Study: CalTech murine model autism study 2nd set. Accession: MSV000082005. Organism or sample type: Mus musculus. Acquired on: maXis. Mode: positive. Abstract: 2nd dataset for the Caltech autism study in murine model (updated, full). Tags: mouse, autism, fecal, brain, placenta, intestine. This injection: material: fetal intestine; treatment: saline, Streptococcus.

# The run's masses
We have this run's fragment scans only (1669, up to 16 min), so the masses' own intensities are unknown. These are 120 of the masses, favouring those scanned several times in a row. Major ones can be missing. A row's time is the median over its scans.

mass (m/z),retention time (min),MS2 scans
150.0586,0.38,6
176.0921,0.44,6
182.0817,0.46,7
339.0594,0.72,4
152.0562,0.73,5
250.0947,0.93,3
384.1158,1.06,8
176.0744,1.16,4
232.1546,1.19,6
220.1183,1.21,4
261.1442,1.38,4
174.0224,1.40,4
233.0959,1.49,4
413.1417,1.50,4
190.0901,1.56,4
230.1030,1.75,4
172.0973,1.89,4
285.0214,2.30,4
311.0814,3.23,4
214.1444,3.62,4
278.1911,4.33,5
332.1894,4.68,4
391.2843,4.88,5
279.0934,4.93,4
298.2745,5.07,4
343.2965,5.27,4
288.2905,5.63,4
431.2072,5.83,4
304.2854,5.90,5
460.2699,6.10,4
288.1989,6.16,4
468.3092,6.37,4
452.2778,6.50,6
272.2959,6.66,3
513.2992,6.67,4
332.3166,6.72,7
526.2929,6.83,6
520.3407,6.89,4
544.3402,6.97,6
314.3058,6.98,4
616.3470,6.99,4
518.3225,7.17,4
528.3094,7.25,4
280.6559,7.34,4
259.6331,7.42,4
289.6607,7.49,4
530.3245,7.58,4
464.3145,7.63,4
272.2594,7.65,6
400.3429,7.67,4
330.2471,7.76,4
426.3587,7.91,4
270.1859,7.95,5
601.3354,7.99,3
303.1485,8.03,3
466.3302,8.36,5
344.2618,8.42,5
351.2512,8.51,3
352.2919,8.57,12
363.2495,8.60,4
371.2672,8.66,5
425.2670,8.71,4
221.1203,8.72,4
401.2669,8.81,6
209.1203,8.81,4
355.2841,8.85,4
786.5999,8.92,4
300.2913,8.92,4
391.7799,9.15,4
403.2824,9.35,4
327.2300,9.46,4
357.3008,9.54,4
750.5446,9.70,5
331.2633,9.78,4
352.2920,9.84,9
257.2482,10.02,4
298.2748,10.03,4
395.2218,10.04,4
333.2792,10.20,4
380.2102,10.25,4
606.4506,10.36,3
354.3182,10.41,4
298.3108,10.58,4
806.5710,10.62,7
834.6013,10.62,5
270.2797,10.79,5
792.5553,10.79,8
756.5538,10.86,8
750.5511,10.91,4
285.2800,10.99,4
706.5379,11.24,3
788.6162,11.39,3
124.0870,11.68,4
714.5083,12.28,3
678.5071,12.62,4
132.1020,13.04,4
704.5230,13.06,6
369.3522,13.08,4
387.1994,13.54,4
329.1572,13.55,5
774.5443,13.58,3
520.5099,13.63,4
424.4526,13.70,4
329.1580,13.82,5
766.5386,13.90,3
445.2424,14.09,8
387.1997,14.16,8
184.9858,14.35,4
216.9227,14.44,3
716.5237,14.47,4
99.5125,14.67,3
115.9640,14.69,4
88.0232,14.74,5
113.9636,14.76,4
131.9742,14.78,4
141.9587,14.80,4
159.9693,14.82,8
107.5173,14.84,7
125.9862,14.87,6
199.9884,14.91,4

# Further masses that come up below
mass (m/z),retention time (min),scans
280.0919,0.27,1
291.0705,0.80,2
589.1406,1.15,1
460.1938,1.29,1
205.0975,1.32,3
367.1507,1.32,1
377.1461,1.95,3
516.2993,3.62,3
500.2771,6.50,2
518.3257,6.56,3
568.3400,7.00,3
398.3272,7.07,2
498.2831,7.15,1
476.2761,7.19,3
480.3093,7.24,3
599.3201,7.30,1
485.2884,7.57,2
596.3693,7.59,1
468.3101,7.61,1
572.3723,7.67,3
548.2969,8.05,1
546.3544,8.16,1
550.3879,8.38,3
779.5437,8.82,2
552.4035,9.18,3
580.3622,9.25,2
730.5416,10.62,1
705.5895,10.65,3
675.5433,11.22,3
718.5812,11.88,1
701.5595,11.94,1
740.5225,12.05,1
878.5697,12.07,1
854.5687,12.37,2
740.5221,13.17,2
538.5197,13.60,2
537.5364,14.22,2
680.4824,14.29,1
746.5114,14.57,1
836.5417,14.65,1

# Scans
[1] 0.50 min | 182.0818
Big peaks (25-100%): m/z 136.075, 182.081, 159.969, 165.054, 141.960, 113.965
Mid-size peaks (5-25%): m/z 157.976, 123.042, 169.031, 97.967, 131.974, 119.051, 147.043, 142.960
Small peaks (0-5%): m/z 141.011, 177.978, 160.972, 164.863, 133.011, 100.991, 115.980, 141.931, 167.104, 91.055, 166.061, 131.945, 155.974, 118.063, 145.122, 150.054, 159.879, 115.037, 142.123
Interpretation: [M+H]+ of C9H11NO3: Tyrosine, NC(Cc1ccc(O)cc1)C(=O)O.

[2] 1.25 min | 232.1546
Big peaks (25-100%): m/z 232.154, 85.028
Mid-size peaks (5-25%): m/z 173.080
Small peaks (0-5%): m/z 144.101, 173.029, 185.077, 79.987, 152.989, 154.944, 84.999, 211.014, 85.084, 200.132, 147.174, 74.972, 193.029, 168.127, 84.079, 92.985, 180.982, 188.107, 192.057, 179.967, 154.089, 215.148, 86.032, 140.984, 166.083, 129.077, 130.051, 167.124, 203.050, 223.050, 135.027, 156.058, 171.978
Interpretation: acylcarnitine; CAR 4:0; C11H21NO4; [M+H]+.
Peak formulas, by exact mass: m/z 232.154 C11H22NO4+ precursor | m/z 173.080 C8H13O4+ (C3H9N lost) | m/z 144.101 C7H14NO2+ (C4H8O2 lost) | m/z 85.028 C4H5O2+ (C7H17NO2 lost)

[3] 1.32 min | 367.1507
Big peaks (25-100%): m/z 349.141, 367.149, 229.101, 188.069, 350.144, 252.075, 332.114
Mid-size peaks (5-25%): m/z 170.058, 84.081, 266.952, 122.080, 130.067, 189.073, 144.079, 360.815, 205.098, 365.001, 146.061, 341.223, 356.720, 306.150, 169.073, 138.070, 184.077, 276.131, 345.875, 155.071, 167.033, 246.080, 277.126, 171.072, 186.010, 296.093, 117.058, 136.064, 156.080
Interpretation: [M+H]+ of C17H22N2O7; probably 1-beta-D-Glucopyranosyl-L-tryptophan, NC(Cc1cn(C2OC(CO)C(O)C(O)C2O)c2ccccc12)C(=O)O or a near isomer. A better scan would help confirm this. (p = 0.76).
Peak formulas, by exact mass: m/z 367.149 C17H23N2O7+ precursor | m/z 349.141 C17H21N2O6+ (H2O lost) | m/z 332.114 C17H18NO6+ (H2O + NH3 lost) | m/z 296.093 C17H14NO4+ | m/z 252.075 C11H12N2O5+• | m/z 205.098 C11H13N2O2+ (C6H10O5 lost) | m/z 170.058 C8H10O4+• | m/z 167.033 C8H7O4+ | m/z 155.071 C8H11O3+ | m/z 84.081 C5H10N+
Candidates for C17H22N2O7 [M+H]+, with the chance of each: 1-beta-D-Glucopyranosyl-L-tryptophan, NC(Cc1cn(C2OC(CO)C(O)C(O)C2O)c2ccccc12)C(=O)O: 45% | Tryptophan 2-C-mannoside, NC(Cc1c(C2OC(CO)C(O)C(O)C2O)[nH]c2ccccc12)C(=O)O: 9% | NC(Cc1c[nH]c2ccccc12)C(=O)OC1C(O)OC(CO)C(O)C1O: 3% | not listed: 43%

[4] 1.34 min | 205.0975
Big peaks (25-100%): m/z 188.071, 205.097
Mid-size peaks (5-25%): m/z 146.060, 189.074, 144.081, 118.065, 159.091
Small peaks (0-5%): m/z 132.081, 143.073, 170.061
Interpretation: [M+H]+, C11H12N2O2, NC(Cc1c[nH]c2ccccc12)C(=O)O, Tryptophan [level 2] The isomer O=C(O)CNCc1c[nH]c2ccccc12 fits about as well. (Indoles and derivatives).
Peak formulas, by exact mass: m/z 205.097 C11H13N2O2+ precursor | m/z 188.071 C11H10NO2+ (NH3 lost) | m/z 170.061 C11H8NO+ (H2O + NH3 lost) | m/z 159.091 C10H11N2+ (CH2O2 lost) | m/z 146.060 C9H8NO+ (C2H5NO lost) | m/z 144.081 C10H10N+ (CH3NO2 lost) | m/z 132.081 C9H10N+ (C2H3NO2 lost) | m/z 118.065 C8H8N+ (C3H5NO2 lost)

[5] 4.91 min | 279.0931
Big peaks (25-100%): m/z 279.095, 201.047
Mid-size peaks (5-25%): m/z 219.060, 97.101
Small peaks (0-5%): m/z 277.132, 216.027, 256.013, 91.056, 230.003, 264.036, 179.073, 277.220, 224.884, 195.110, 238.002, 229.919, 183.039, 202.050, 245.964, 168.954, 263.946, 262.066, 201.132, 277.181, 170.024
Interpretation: Tentatively Triphenylphosphine oxide, O=P(c1ccccc1)(c1ccccc1)c1ccccc1 (C18H15OP, [M+H]+). (p = 0.67). Class: Benzene and substituted derivatives.
Peak formulas, by exact mass: m/z 279.095 C18H16OP+ precursor | m/z 201.047 C12H10OP+ (C6H6 lost)
Candidates for C18H15OP [M+H]+, with the chance of each: Triphenylphosphine oxide, O=P(c1ccccc1)(c1ccccc1)c1ccccc1: 67% | not listed: 33%

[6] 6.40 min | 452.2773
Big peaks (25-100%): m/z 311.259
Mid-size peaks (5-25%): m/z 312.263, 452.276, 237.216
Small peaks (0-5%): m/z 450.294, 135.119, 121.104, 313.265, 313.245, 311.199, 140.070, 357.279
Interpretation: [M+H]+ of LPE 16:1, C21H42NO7P (rule-based lipid annotation).
Peak formulas, by exact mass: m/z 452.276 C21H43NO7P+ precursor | m/z 311.259 C19H35O3+ (C2H8NO4P lost)

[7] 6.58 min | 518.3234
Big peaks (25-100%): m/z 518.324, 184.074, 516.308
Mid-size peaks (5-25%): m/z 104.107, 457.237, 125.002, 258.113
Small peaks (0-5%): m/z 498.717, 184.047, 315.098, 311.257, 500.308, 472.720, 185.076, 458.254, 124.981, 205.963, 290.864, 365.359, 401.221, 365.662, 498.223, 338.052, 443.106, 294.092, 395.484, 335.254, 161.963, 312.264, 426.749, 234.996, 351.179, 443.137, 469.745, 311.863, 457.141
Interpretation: Level 3: LPC 18:3 | C26H48NO7P | [M+H]+.
Peak formulas, by exact mass: m/z 518.324 C26H49NO7P+ precursor | m/z 311.257 C19H35O3+ | m/z 258.113 C15H16NO3+ | m/z 184.074 C5H15NO4P+ | m/z 104.107 C5H14NO+

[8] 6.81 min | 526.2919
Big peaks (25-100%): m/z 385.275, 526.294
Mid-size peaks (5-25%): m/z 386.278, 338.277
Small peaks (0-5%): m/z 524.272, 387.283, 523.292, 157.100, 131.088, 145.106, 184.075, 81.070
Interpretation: [M+H]+ of LPE 22:6, C27H44NO7P (rule-based lipid annotation).
Peak formulas, by exact mass: m/z 526.294 C27H45NO7P+ precursor | m/z 385.275 C25H37O3+ (C2H8NO4P lost)

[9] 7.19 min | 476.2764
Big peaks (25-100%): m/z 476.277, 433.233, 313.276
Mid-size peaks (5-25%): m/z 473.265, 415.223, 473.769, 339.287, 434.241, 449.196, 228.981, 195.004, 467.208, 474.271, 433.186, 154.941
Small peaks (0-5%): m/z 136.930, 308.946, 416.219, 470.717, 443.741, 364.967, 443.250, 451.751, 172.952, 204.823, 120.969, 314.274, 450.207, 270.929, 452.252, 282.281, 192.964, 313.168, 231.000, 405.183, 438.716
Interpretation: Likely the lipid LPE 16:0 (C21H44NO7P, [M+Na]+). (p = 0.77).
Peak formulas, by exact mass: m/z 433.233 C19H39NaO7P+ (C2H5N lost) | m/z 416.219 C18H36NNaO6P+ (C3H8O lost) | m/z 415.223 C19H37NaO6P+ (C2H7NO lost) | m/z 339.287 C19H40NaO3+ (C2H4NO4P lost) | m/z 195.004 C3H9NaO6P+

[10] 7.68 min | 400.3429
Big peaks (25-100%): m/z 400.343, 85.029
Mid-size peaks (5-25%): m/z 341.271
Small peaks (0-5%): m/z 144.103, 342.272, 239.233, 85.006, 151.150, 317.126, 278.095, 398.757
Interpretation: CAR 16:0, C23H45NO4, [M+H]+; acylcarnitine by its class-specific fragments.
Peak formulas, by exact mass: m/z 400.343 C23H46NO4+ precursor | m/z 144.103 C7H14NO2+ | m/z 85.029 C4H5O2+

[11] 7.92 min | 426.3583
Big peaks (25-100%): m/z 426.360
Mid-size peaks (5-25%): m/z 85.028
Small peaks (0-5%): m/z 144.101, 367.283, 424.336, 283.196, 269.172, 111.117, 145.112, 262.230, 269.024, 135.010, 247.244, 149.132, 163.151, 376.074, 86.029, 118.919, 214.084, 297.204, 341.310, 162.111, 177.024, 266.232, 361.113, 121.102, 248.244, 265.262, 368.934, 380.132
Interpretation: Level 3: CAR 18:1 | C25H47NO4 | [M+H]+. The chain is known only by its carbons and double bonds.
Peak formulas, by exact mass: m/z 426.360 C25H48NO4+ precursor | m/z 144.101 C7H14NO2+ | m/z 111.117 C8H15+ | m/z 85.028 C4H5O2+

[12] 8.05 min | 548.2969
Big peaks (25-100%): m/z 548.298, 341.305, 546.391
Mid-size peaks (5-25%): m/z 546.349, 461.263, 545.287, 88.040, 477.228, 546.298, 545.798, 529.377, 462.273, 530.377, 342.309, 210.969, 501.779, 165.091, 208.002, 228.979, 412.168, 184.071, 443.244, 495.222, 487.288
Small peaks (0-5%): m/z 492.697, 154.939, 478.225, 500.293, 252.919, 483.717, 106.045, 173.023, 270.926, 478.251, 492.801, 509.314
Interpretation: Tentatively the lipid LPS 18:0 (C24H48NO9P, [M+Na]+).

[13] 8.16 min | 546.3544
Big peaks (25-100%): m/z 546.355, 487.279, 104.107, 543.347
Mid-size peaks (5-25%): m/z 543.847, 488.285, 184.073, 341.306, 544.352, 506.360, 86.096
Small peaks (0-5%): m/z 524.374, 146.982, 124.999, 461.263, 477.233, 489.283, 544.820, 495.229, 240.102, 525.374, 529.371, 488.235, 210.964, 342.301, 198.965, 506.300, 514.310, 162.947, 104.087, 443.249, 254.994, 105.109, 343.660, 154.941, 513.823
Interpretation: Likely the lipid LPC 18:0 (C26H54NO7P, [M+Na]+). (p = 0.85).
Peak formulas, by exact mass: m/z 546.355 C26H54NNaO7P+ precursor | m/z 487.279 C23H45NaO7P+ (C3H9N lost) | m/z 461.263 C21H43NaO7P+ (C5H11N lost) | m/z 341.306 C21H41O3+ | m/z 146.982 C2H5NaO4P+ | m/z 104.107 C5H14NO+ | m/z 86.096 C5H12N+

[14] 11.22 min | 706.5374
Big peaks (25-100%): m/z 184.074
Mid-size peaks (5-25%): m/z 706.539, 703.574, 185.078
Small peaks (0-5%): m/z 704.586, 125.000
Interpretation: [M+H]+ of PC 30:0, C38H76NO8P (rule-based lipid annotation).
Peak formulas, by exact mass: m/z 706.539 C38H77NO8P+ precursor | m/z 184.074 C5H15NO4P+

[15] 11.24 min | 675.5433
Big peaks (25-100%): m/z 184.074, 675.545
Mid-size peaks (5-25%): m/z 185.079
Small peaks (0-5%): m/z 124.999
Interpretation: Lipid SM 32:1;O2 (C37H75N2O6P, [M+H]+); chains and positions are not fixed. (p = 0.96).
Peak formulas, by exact mass: m/z 675.545 C37H76N2O6P+ precursor | m/z 184.074 C5H15NO4P+

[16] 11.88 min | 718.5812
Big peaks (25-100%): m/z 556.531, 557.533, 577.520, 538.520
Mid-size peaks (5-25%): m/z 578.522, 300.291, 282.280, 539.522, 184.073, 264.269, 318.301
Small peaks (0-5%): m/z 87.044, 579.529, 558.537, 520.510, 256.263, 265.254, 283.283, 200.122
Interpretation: Lipid HexCer 34:0;O3 (C40H79NO9, [M+H]+); chains and positions are not fixed. (p = 0.95).
Peak formulas, by exact mass: m/z 577.520 C37H69O4+ | m/z 556.531 C34H70NO4+ (C6H10O5 lost) | m/z 538.520 C34H68NO3+ (C6H12O6 lost) | m/z 520.510 C34H66NO2+ (C6H14O7 lost) | m/z 318.301 C18H40NO3+ | m/z 282.280 C18H36NO+ | m/z 264.269 C18H34N+ | m/z 87.044 C4H7O2+

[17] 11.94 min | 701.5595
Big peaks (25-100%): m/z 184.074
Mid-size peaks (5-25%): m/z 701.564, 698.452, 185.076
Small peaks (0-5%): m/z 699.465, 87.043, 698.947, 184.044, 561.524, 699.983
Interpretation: Level 3: SM 34:2;O2 | C39H77N2O6P | [M+H]+. Only the total of carbons and double bonds is known.
Peak formulas, by exact mass: m/z 701.564 C39H78N2O6P+ precursor | m/z 184.074 C5H15NO4P+

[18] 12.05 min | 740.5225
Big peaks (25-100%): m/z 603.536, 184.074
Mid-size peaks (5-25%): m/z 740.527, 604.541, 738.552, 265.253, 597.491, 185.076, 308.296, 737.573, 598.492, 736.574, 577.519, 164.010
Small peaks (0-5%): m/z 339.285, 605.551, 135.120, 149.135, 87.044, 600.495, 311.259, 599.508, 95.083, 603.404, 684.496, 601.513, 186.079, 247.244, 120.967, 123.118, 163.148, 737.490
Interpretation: Likely the lipid PE 34:1 (C39H76NO8P, [M+Na]+). This ion alone may not settle the call. (p = 0.71).
Peak formulas, by exact mass: m/z 740.527 C39H76NNaO8P+ precursor | m/z 605.551 C37H74NaO4+ (C2H2NO4P lost) | m/z 308.296 C20H38NO+ | m/z 265.253 C18H33O+

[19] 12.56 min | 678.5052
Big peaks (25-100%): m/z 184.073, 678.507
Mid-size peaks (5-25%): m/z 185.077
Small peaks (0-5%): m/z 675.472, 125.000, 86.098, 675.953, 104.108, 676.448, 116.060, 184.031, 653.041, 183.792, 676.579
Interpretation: PC 28:0, C36H72NO8P, [M+H]+; phosphatidylcholine by its class-specific fragments.
Peak formulas, by exact mass: m/z 678.507 C36H73NO8P+ precursor | m/z 184.073 C5H15NO4P+

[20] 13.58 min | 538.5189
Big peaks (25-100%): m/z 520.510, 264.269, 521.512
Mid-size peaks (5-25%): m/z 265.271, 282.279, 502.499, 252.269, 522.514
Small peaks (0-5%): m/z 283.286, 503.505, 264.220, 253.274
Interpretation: The fragments point to ceramide: Cer 18:1;O2/16:0, C34H67NO3, [M+H]+. Double-bond positions are not determined.
Peak formulas, by exact mass: m/z 520.510 C34H66NO2+ (H2O lost) | m/z 502.499 C34H64NO+ (2 H2O lost) | m/z 282.279 C18H36NO+ | m/z 264.269 C18H34N+ | m/z 252.269 C17H34N+

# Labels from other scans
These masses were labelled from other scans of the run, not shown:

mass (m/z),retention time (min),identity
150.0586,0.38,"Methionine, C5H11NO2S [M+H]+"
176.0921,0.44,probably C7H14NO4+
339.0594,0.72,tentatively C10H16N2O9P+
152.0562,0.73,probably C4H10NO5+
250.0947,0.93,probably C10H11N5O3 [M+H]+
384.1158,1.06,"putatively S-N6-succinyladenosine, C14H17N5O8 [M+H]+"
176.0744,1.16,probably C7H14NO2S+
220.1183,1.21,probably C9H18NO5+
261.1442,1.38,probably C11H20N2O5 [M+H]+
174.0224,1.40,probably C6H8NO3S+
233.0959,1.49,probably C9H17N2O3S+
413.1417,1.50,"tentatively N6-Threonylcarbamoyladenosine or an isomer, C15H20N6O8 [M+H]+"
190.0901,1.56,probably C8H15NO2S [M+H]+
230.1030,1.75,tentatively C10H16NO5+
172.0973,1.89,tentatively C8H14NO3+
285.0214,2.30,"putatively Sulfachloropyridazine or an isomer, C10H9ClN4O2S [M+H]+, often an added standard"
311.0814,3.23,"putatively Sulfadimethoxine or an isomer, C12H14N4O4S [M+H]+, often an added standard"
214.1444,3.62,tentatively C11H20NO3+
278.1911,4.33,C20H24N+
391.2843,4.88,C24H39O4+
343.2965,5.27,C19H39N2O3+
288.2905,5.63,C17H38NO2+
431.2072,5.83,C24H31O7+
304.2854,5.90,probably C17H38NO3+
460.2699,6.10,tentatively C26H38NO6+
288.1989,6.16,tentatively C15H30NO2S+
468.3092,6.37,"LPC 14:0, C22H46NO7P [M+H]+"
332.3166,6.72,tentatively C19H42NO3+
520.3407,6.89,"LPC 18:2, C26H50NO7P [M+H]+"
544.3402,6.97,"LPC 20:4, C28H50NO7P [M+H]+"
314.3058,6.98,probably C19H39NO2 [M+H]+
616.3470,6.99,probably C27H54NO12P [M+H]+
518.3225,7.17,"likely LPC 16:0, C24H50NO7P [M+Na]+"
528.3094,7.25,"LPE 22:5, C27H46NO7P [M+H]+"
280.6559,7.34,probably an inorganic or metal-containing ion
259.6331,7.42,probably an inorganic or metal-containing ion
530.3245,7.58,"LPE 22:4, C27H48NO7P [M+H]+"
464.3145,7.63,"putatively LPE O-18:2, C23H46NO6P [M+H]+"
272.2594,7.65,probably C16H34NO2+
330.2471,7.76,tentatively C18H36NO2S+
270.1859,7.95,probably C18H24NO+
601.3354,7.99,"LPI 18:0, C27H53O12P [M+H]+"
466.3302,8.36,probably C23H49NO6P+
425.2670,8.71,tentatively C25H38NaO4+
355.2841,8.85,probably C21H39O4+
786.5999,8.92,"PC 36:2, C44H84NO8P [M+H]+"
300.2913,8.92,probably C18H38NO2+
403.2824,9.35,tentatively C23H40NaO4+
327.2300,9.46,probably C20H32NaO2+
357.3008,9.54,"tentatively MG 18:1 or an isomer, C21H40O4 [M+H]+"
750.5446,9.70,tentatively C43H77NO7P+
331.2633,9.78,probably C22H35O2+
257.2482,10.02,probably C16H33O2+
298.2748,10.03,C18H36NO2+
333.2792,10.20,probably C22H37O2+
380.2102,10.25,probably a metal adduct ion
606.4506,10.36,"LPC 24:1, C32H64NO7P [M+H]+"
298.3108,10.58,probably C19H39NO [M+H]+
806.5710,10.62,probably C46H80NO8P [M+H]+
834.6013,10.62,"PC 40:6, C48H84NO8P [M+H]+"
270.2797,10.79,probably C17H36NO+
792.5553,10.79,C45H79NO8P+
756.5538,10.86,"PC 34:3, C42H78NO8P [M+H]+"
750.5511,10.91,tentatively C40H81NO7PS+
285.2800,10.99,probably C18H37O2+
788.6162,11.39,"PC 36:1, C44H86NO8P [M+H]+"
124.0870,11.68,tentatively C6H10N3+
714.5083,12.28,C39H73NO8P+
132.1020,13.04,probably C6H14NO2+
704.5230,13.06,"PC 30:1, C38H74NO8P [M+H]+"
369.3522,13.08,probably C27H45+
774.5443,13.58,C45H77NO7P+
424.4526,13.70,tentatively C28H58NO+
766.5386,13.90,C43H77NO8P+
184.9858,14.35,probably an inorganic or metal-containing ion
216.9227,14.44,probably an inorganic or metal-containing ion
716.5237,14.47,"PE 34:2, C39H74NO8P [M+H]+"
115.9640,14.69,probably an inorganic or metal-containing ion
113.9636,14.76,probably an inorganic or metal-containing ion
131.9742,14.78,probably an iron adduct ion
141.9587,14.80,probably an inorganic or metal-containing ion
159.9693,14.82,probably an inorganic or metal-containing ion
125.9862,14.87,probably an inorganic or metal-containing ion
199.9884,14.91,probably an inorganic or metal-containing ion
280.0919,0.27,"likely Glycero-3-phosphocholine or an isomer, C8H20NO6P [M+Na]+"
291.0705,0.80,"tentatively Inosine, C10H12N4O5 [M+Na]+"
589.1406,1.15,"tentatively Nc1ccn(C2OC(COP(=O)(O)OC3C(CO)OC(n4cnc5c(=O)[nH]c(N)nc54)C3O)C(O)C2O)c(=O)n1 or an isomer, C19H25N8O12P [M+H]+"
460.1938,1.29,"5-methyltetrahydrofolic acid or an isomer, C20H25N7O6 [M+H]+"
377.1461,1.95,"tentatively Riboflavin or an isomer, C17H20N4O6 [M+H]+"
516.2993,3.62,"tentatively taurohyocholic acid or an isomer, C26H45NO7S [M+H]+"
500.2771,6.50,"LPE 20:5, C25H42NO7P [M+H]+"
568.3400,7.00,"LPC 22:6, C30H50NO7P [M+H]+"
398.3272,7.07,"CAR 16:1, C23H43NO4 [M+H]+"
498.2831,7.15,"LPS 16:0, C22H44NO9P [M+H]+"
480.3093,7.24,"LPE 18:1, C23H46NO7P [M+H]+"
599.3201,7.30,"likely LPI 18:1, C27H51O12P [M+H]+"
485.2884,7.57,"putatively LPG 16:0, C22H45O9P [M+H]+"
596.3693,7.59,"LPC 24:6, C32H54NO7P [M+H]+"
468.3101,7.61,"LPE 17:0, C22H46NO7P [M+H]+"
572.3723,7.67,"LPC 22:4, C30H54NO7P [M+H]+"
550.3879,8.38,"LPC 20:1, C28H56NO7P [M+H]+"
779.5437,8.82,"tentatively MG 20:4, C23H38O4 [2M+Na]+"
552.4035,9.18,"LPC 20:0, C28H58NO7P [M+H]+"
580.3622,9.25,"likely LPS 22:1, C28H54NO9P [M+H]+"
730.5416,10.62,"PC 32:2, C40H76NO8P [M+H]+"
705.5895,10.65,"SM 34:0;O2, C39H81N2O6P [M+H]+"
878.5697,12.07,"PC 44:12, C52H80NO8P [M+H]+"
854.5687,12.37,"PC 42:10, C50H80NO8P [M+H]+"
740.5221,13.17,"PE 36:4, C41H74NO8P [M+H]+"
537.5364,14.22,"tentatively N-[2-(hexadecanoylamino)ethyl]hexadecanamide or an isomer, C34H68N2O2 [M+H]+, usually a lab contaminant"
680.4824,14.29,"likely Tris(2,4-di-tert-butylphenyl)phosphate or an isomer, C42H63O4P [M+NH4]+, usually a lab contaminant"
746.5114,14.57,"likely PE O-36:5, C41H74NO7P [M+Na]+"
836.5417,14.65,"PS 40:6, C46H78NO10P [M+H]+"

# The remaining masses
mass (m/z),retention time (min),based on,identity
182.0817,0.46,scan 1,"likely Tyrosine, C9H11NO3 [M+H]+"
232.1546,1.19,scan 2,"CAR 4:0, C11H21NO4 [M+H]+"
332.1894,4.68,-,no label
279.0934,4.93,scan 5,"tentatively Triphenylphosphine oxide, C18H15OP [M+H]+, usually a lab contaminant"
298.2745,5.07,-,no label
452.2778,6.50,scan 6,"LPE 16:1, C21H42NO7P [M+H]+"
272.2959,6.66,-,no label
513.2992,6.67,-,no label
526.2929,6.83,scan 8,"LPE 22:6, C27H44NO7P [M+H]+"
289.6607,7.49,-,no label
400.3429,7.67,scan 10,"CAR 16:0, C23H45NO4 [M+H]+"
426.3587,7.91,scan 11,"CAR 18:1, C25H47NO4 [M+H]+"
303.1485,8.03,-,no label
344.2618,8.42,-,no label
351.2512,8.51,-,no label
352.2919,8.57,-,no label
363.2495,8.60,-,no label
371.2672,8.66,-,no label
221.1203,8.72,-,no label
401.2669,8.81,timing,probably [M+Na]+ of the molecule that gives 779.5437 (tentatively MG 20:4)
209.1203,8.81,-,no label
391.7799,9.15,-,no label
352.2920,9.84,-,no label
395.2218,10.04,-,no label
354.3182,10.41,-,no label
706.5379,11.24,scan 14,"PC 30:0, C38H76NO8P [M+H]+"
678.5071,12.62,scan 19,"PC 28:0, C36H72NO8P [M+H]+"
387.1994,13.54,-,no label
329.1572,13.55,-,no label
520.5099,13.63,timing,probably [M+H-H2O]+ of the molecule that gives 538.5197 (Cer 18:1;O2/16:0)
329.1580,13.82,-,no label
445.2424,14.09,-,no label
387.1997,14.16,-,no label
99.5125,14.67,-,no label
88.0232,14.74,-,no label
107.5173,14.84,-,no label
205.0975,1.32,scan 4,"putatively Tryptophan or an isomer, C11H12N2O2 [M+H]+"
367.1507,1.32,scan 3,"likely 1-beta-D-Glucopyranosyl-L-tryptophan or an isomer, C17H22N2O7 [M+H]+"
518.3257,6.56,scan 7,"LPC 18:3, C26H48NO7P [M+H]+"
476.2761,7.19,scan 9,"likely LPE 16:0, C21H44NO7P [M+Na]+"
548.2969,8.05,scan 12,"tentatively LPS 18:0, C24H48NO9P [M+Na]+"
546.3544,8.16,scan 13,"likely LPC 18:0, C26H54NO7P [M+Na]+"
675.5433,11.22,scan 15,"SM 32:1;O2, C37H75N2O6P [M+H]+"
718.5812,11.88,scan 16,"HexCer 34:0;O3, C40H79NO9 [M+H]+"
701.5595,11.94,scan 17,"SM 34:2;O2, C39H77N2O6P [M+H]+"
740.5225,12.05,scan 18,"likely PE 34:1, C39H76NO8P [M+Na]+"
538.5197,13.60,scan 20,"Cer 18:1;O2/16:0, C34H67NO3 [M+H]+"

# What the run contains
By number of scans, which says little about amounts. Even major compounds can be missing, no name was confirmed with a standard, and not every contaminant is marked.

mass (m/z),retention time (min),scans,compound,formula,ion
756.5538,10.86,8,PC 34:3,C42H78NO8P,[M+H]+
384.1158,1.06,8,putatively S-N6-succinyladenosine,C14H17N5O8,[M+H]+
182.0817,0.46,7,likely Tyrosine,C9H11NO3,[M+H]+
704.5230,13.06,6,PC 30:1,C38H74NO8P,[M+H]+
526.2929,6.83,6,LPE 22:6,C27H44NO7P,[M+H]+
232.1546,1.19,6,CAR 4:0,C11H21NO4,[M+H]+
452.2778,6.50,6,LPE 16:1,C21H42NO7P,[M+H]+
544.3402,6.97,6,LPC 20:4,C28H50NO7P,[M+H]+
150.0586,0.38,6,Methionine,C5H11NO2S,[M+H]+
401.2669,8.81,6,tentatively MG 20:4,C23H38O4,probably [M+Na]+
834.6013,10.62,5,PC 40:6,C48H84NO8P,[M+H]+
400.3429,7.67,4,CAR 16:0,C23H45NO4,[M+H]+
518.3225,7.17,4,likely LPC 16:0,C24H50NO7P,[M+Na]+
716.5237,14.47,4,PE 34:2,C39H74NO8P,[M+H]+
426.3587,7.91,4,CAR 18:1,C25H47NO4,[M+H]+
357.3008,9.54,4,tentatively MG 18:1 or an isomer,C21H40O4,[M+H]+
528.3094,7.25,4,LPE 22:5,C27H46NO7P,[M+H]+
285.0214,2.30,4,"putatively Sulfachloropyridazine or an isomer, often an added standard",C10H9ClN4O2S,[M+H]+
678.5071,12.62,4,PC 28:0,C36H72NO8P,[M+H]+
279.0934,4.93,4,"tentatively Triphenylphosphine oxide, usually a lab contaminant",C18H15OP,[M+H]+
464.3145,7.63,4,putatively LPE O-18:2,C23H46NO6P,[M+H]+
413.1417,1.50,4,tentatively N6-Threonylcarbamoyladenosine or an isomer,C15H20N6O8,[M+H]+
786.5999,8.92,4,PC 36:2,C44H84NO8P,[M+H]+
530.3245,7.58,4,LPE 22:4,C27H48NO7P,[M+H]+
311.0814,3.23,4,"putatively Sulfadimethoxine or an isomer, often an added standard",C12H14N4O4S,[M+H]+
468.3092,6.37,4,LPC 14:0,C22H46NO7P,[M+H]+
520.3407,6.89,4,LPC 18:2,C26H50NO7P,[M+H]+
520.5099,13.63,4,Cer 18:1;O2/16:0,C34H67NO3,probably [M+H-H2O]+
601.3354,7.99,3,LPI 18:0,C27H53O12P,[M+H]+
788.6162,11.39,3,PC 36:1,C44H86NO8P,[M+H]+
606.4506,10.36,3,LPC 24:1,C32H64NO7P,[M+H]+
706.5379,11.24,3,PC 30:0,C38H76NO8P,[M+H]+
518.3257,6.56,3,LPC 18:3,C26H48NO7P,[M+H]+
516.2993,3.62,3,tentatively taurohyocholic acid or an isomer,C26H45NO7S,[M+H]+
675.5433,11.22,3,SM 32:1;O2,C37H75N2O6P,[M+H]+
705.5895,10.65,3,SM 34:0;O2,C39H81N2O6P,[M+H]+
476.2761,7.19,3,likely LPE 16:0,C21H44NO7P,[M+Na]+
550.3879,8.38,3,LPC 20:1,C28H56NO7P,[M+H]+
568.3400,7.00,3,LPC 22:6,C30H50NO7P,[M+H]+
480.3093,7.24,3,LPE 18:1,C23H46NO7P,[M+H]+
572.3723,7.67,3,LPC 22:4,C30H54NO7P,[M+H]+
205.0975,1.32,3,putatively Tryptophan or an isomer,C11H12N2O2,[M+H]+
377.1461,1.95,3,tentatively Riboflavin or an isomer,C17H20N4O6,[M+H]+
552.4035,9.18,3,LPC 20:0,C28H58NO7P,[M+H]+
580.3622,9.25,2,likely LPS 22:1,C28H54NO9P,[M+H]+
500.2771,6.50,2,LPE 20:5,C25H42NO7P,[M+H]+
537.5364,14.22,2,"tentatively N-[2-(hexadecanoylamino)ethyl]hexadecanamide or an isomer, usually a lab contaminant",C34H68N2O2,[M+H]+
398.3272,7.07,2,CAR 16:1,C23H43NO4,[M+H]+
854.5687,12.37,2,PC 42:10,C50H80NO8P,[M+H]+
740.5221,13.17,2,PE 36:4,C41H74NO8P,[M+H]+
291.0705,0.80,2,tentatively Inosine,C10H12N4O5,[M+Na]+
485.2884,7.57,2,putatively LPG 16:0,C22H45O9P,[M+H]+
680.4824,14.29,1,"likely Tris(2,4-di-tert-butylphenyl)phosphate or an isomer, usually a lab contaminant",C42H63O4P,[M+NH4]+
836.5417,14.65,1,PS 40:6,C46H78NO10P,[M+H]+
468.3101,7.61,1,LPE 17:0,C22H46NO7P,[M+H]+
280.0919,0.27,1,likely Glycero-3-phosphocholine or an isomer,C8H20NO6P,[M+Na]+
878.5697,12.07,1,PC 44:12,C52H80NO8P,[M+H]+
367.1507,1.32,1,likely 1-beta-D-Glucopyranosyl-L-tryptophan or an isomer,C17H22N2O7,[M+H]+
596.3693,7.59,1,LPC 24:6,C32H54NO7P,[M+H]+
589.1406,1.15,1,tentatively Nc1ccn(C2OC(COP(=O)(O)OC3C(CO)OC(n4cnc5c(=O)[nH]c(N)nc54)C3O)C(O)C2O)c(=O)n1 or an isomer,C19H25N8O12P,[M+H]+
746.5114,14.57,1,likely PE O-36:5,C41H74NO7P,[M+Na]+
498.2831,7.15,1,LPS 16:0,C22H44NO9P,[M+H]+
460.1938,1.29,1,5-methyltetrahydrofolic acid or an isomer,C20H25N7O6,[M+H]+
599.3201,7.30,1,likely LPI 18:1,C27H51O12P,[M+H]+
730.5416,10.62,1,PC 32:2,C40H76NO8P,[M+H]+
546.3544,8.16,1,likely LPC 18:0,C26H54NO7P,[M+Na]+
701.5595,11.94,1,SM 34:2;O2,C39H77N2O6P,[M+H]+
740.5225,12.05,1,likely PE 34:1,C39H76NO8P,[M+Na]+
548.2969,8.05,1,tentatively LPS 18:0,C24H48NO9P,[M+Na]+
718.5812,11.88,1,HexCer 34:0;O3,C40H79NO9,[M+H]+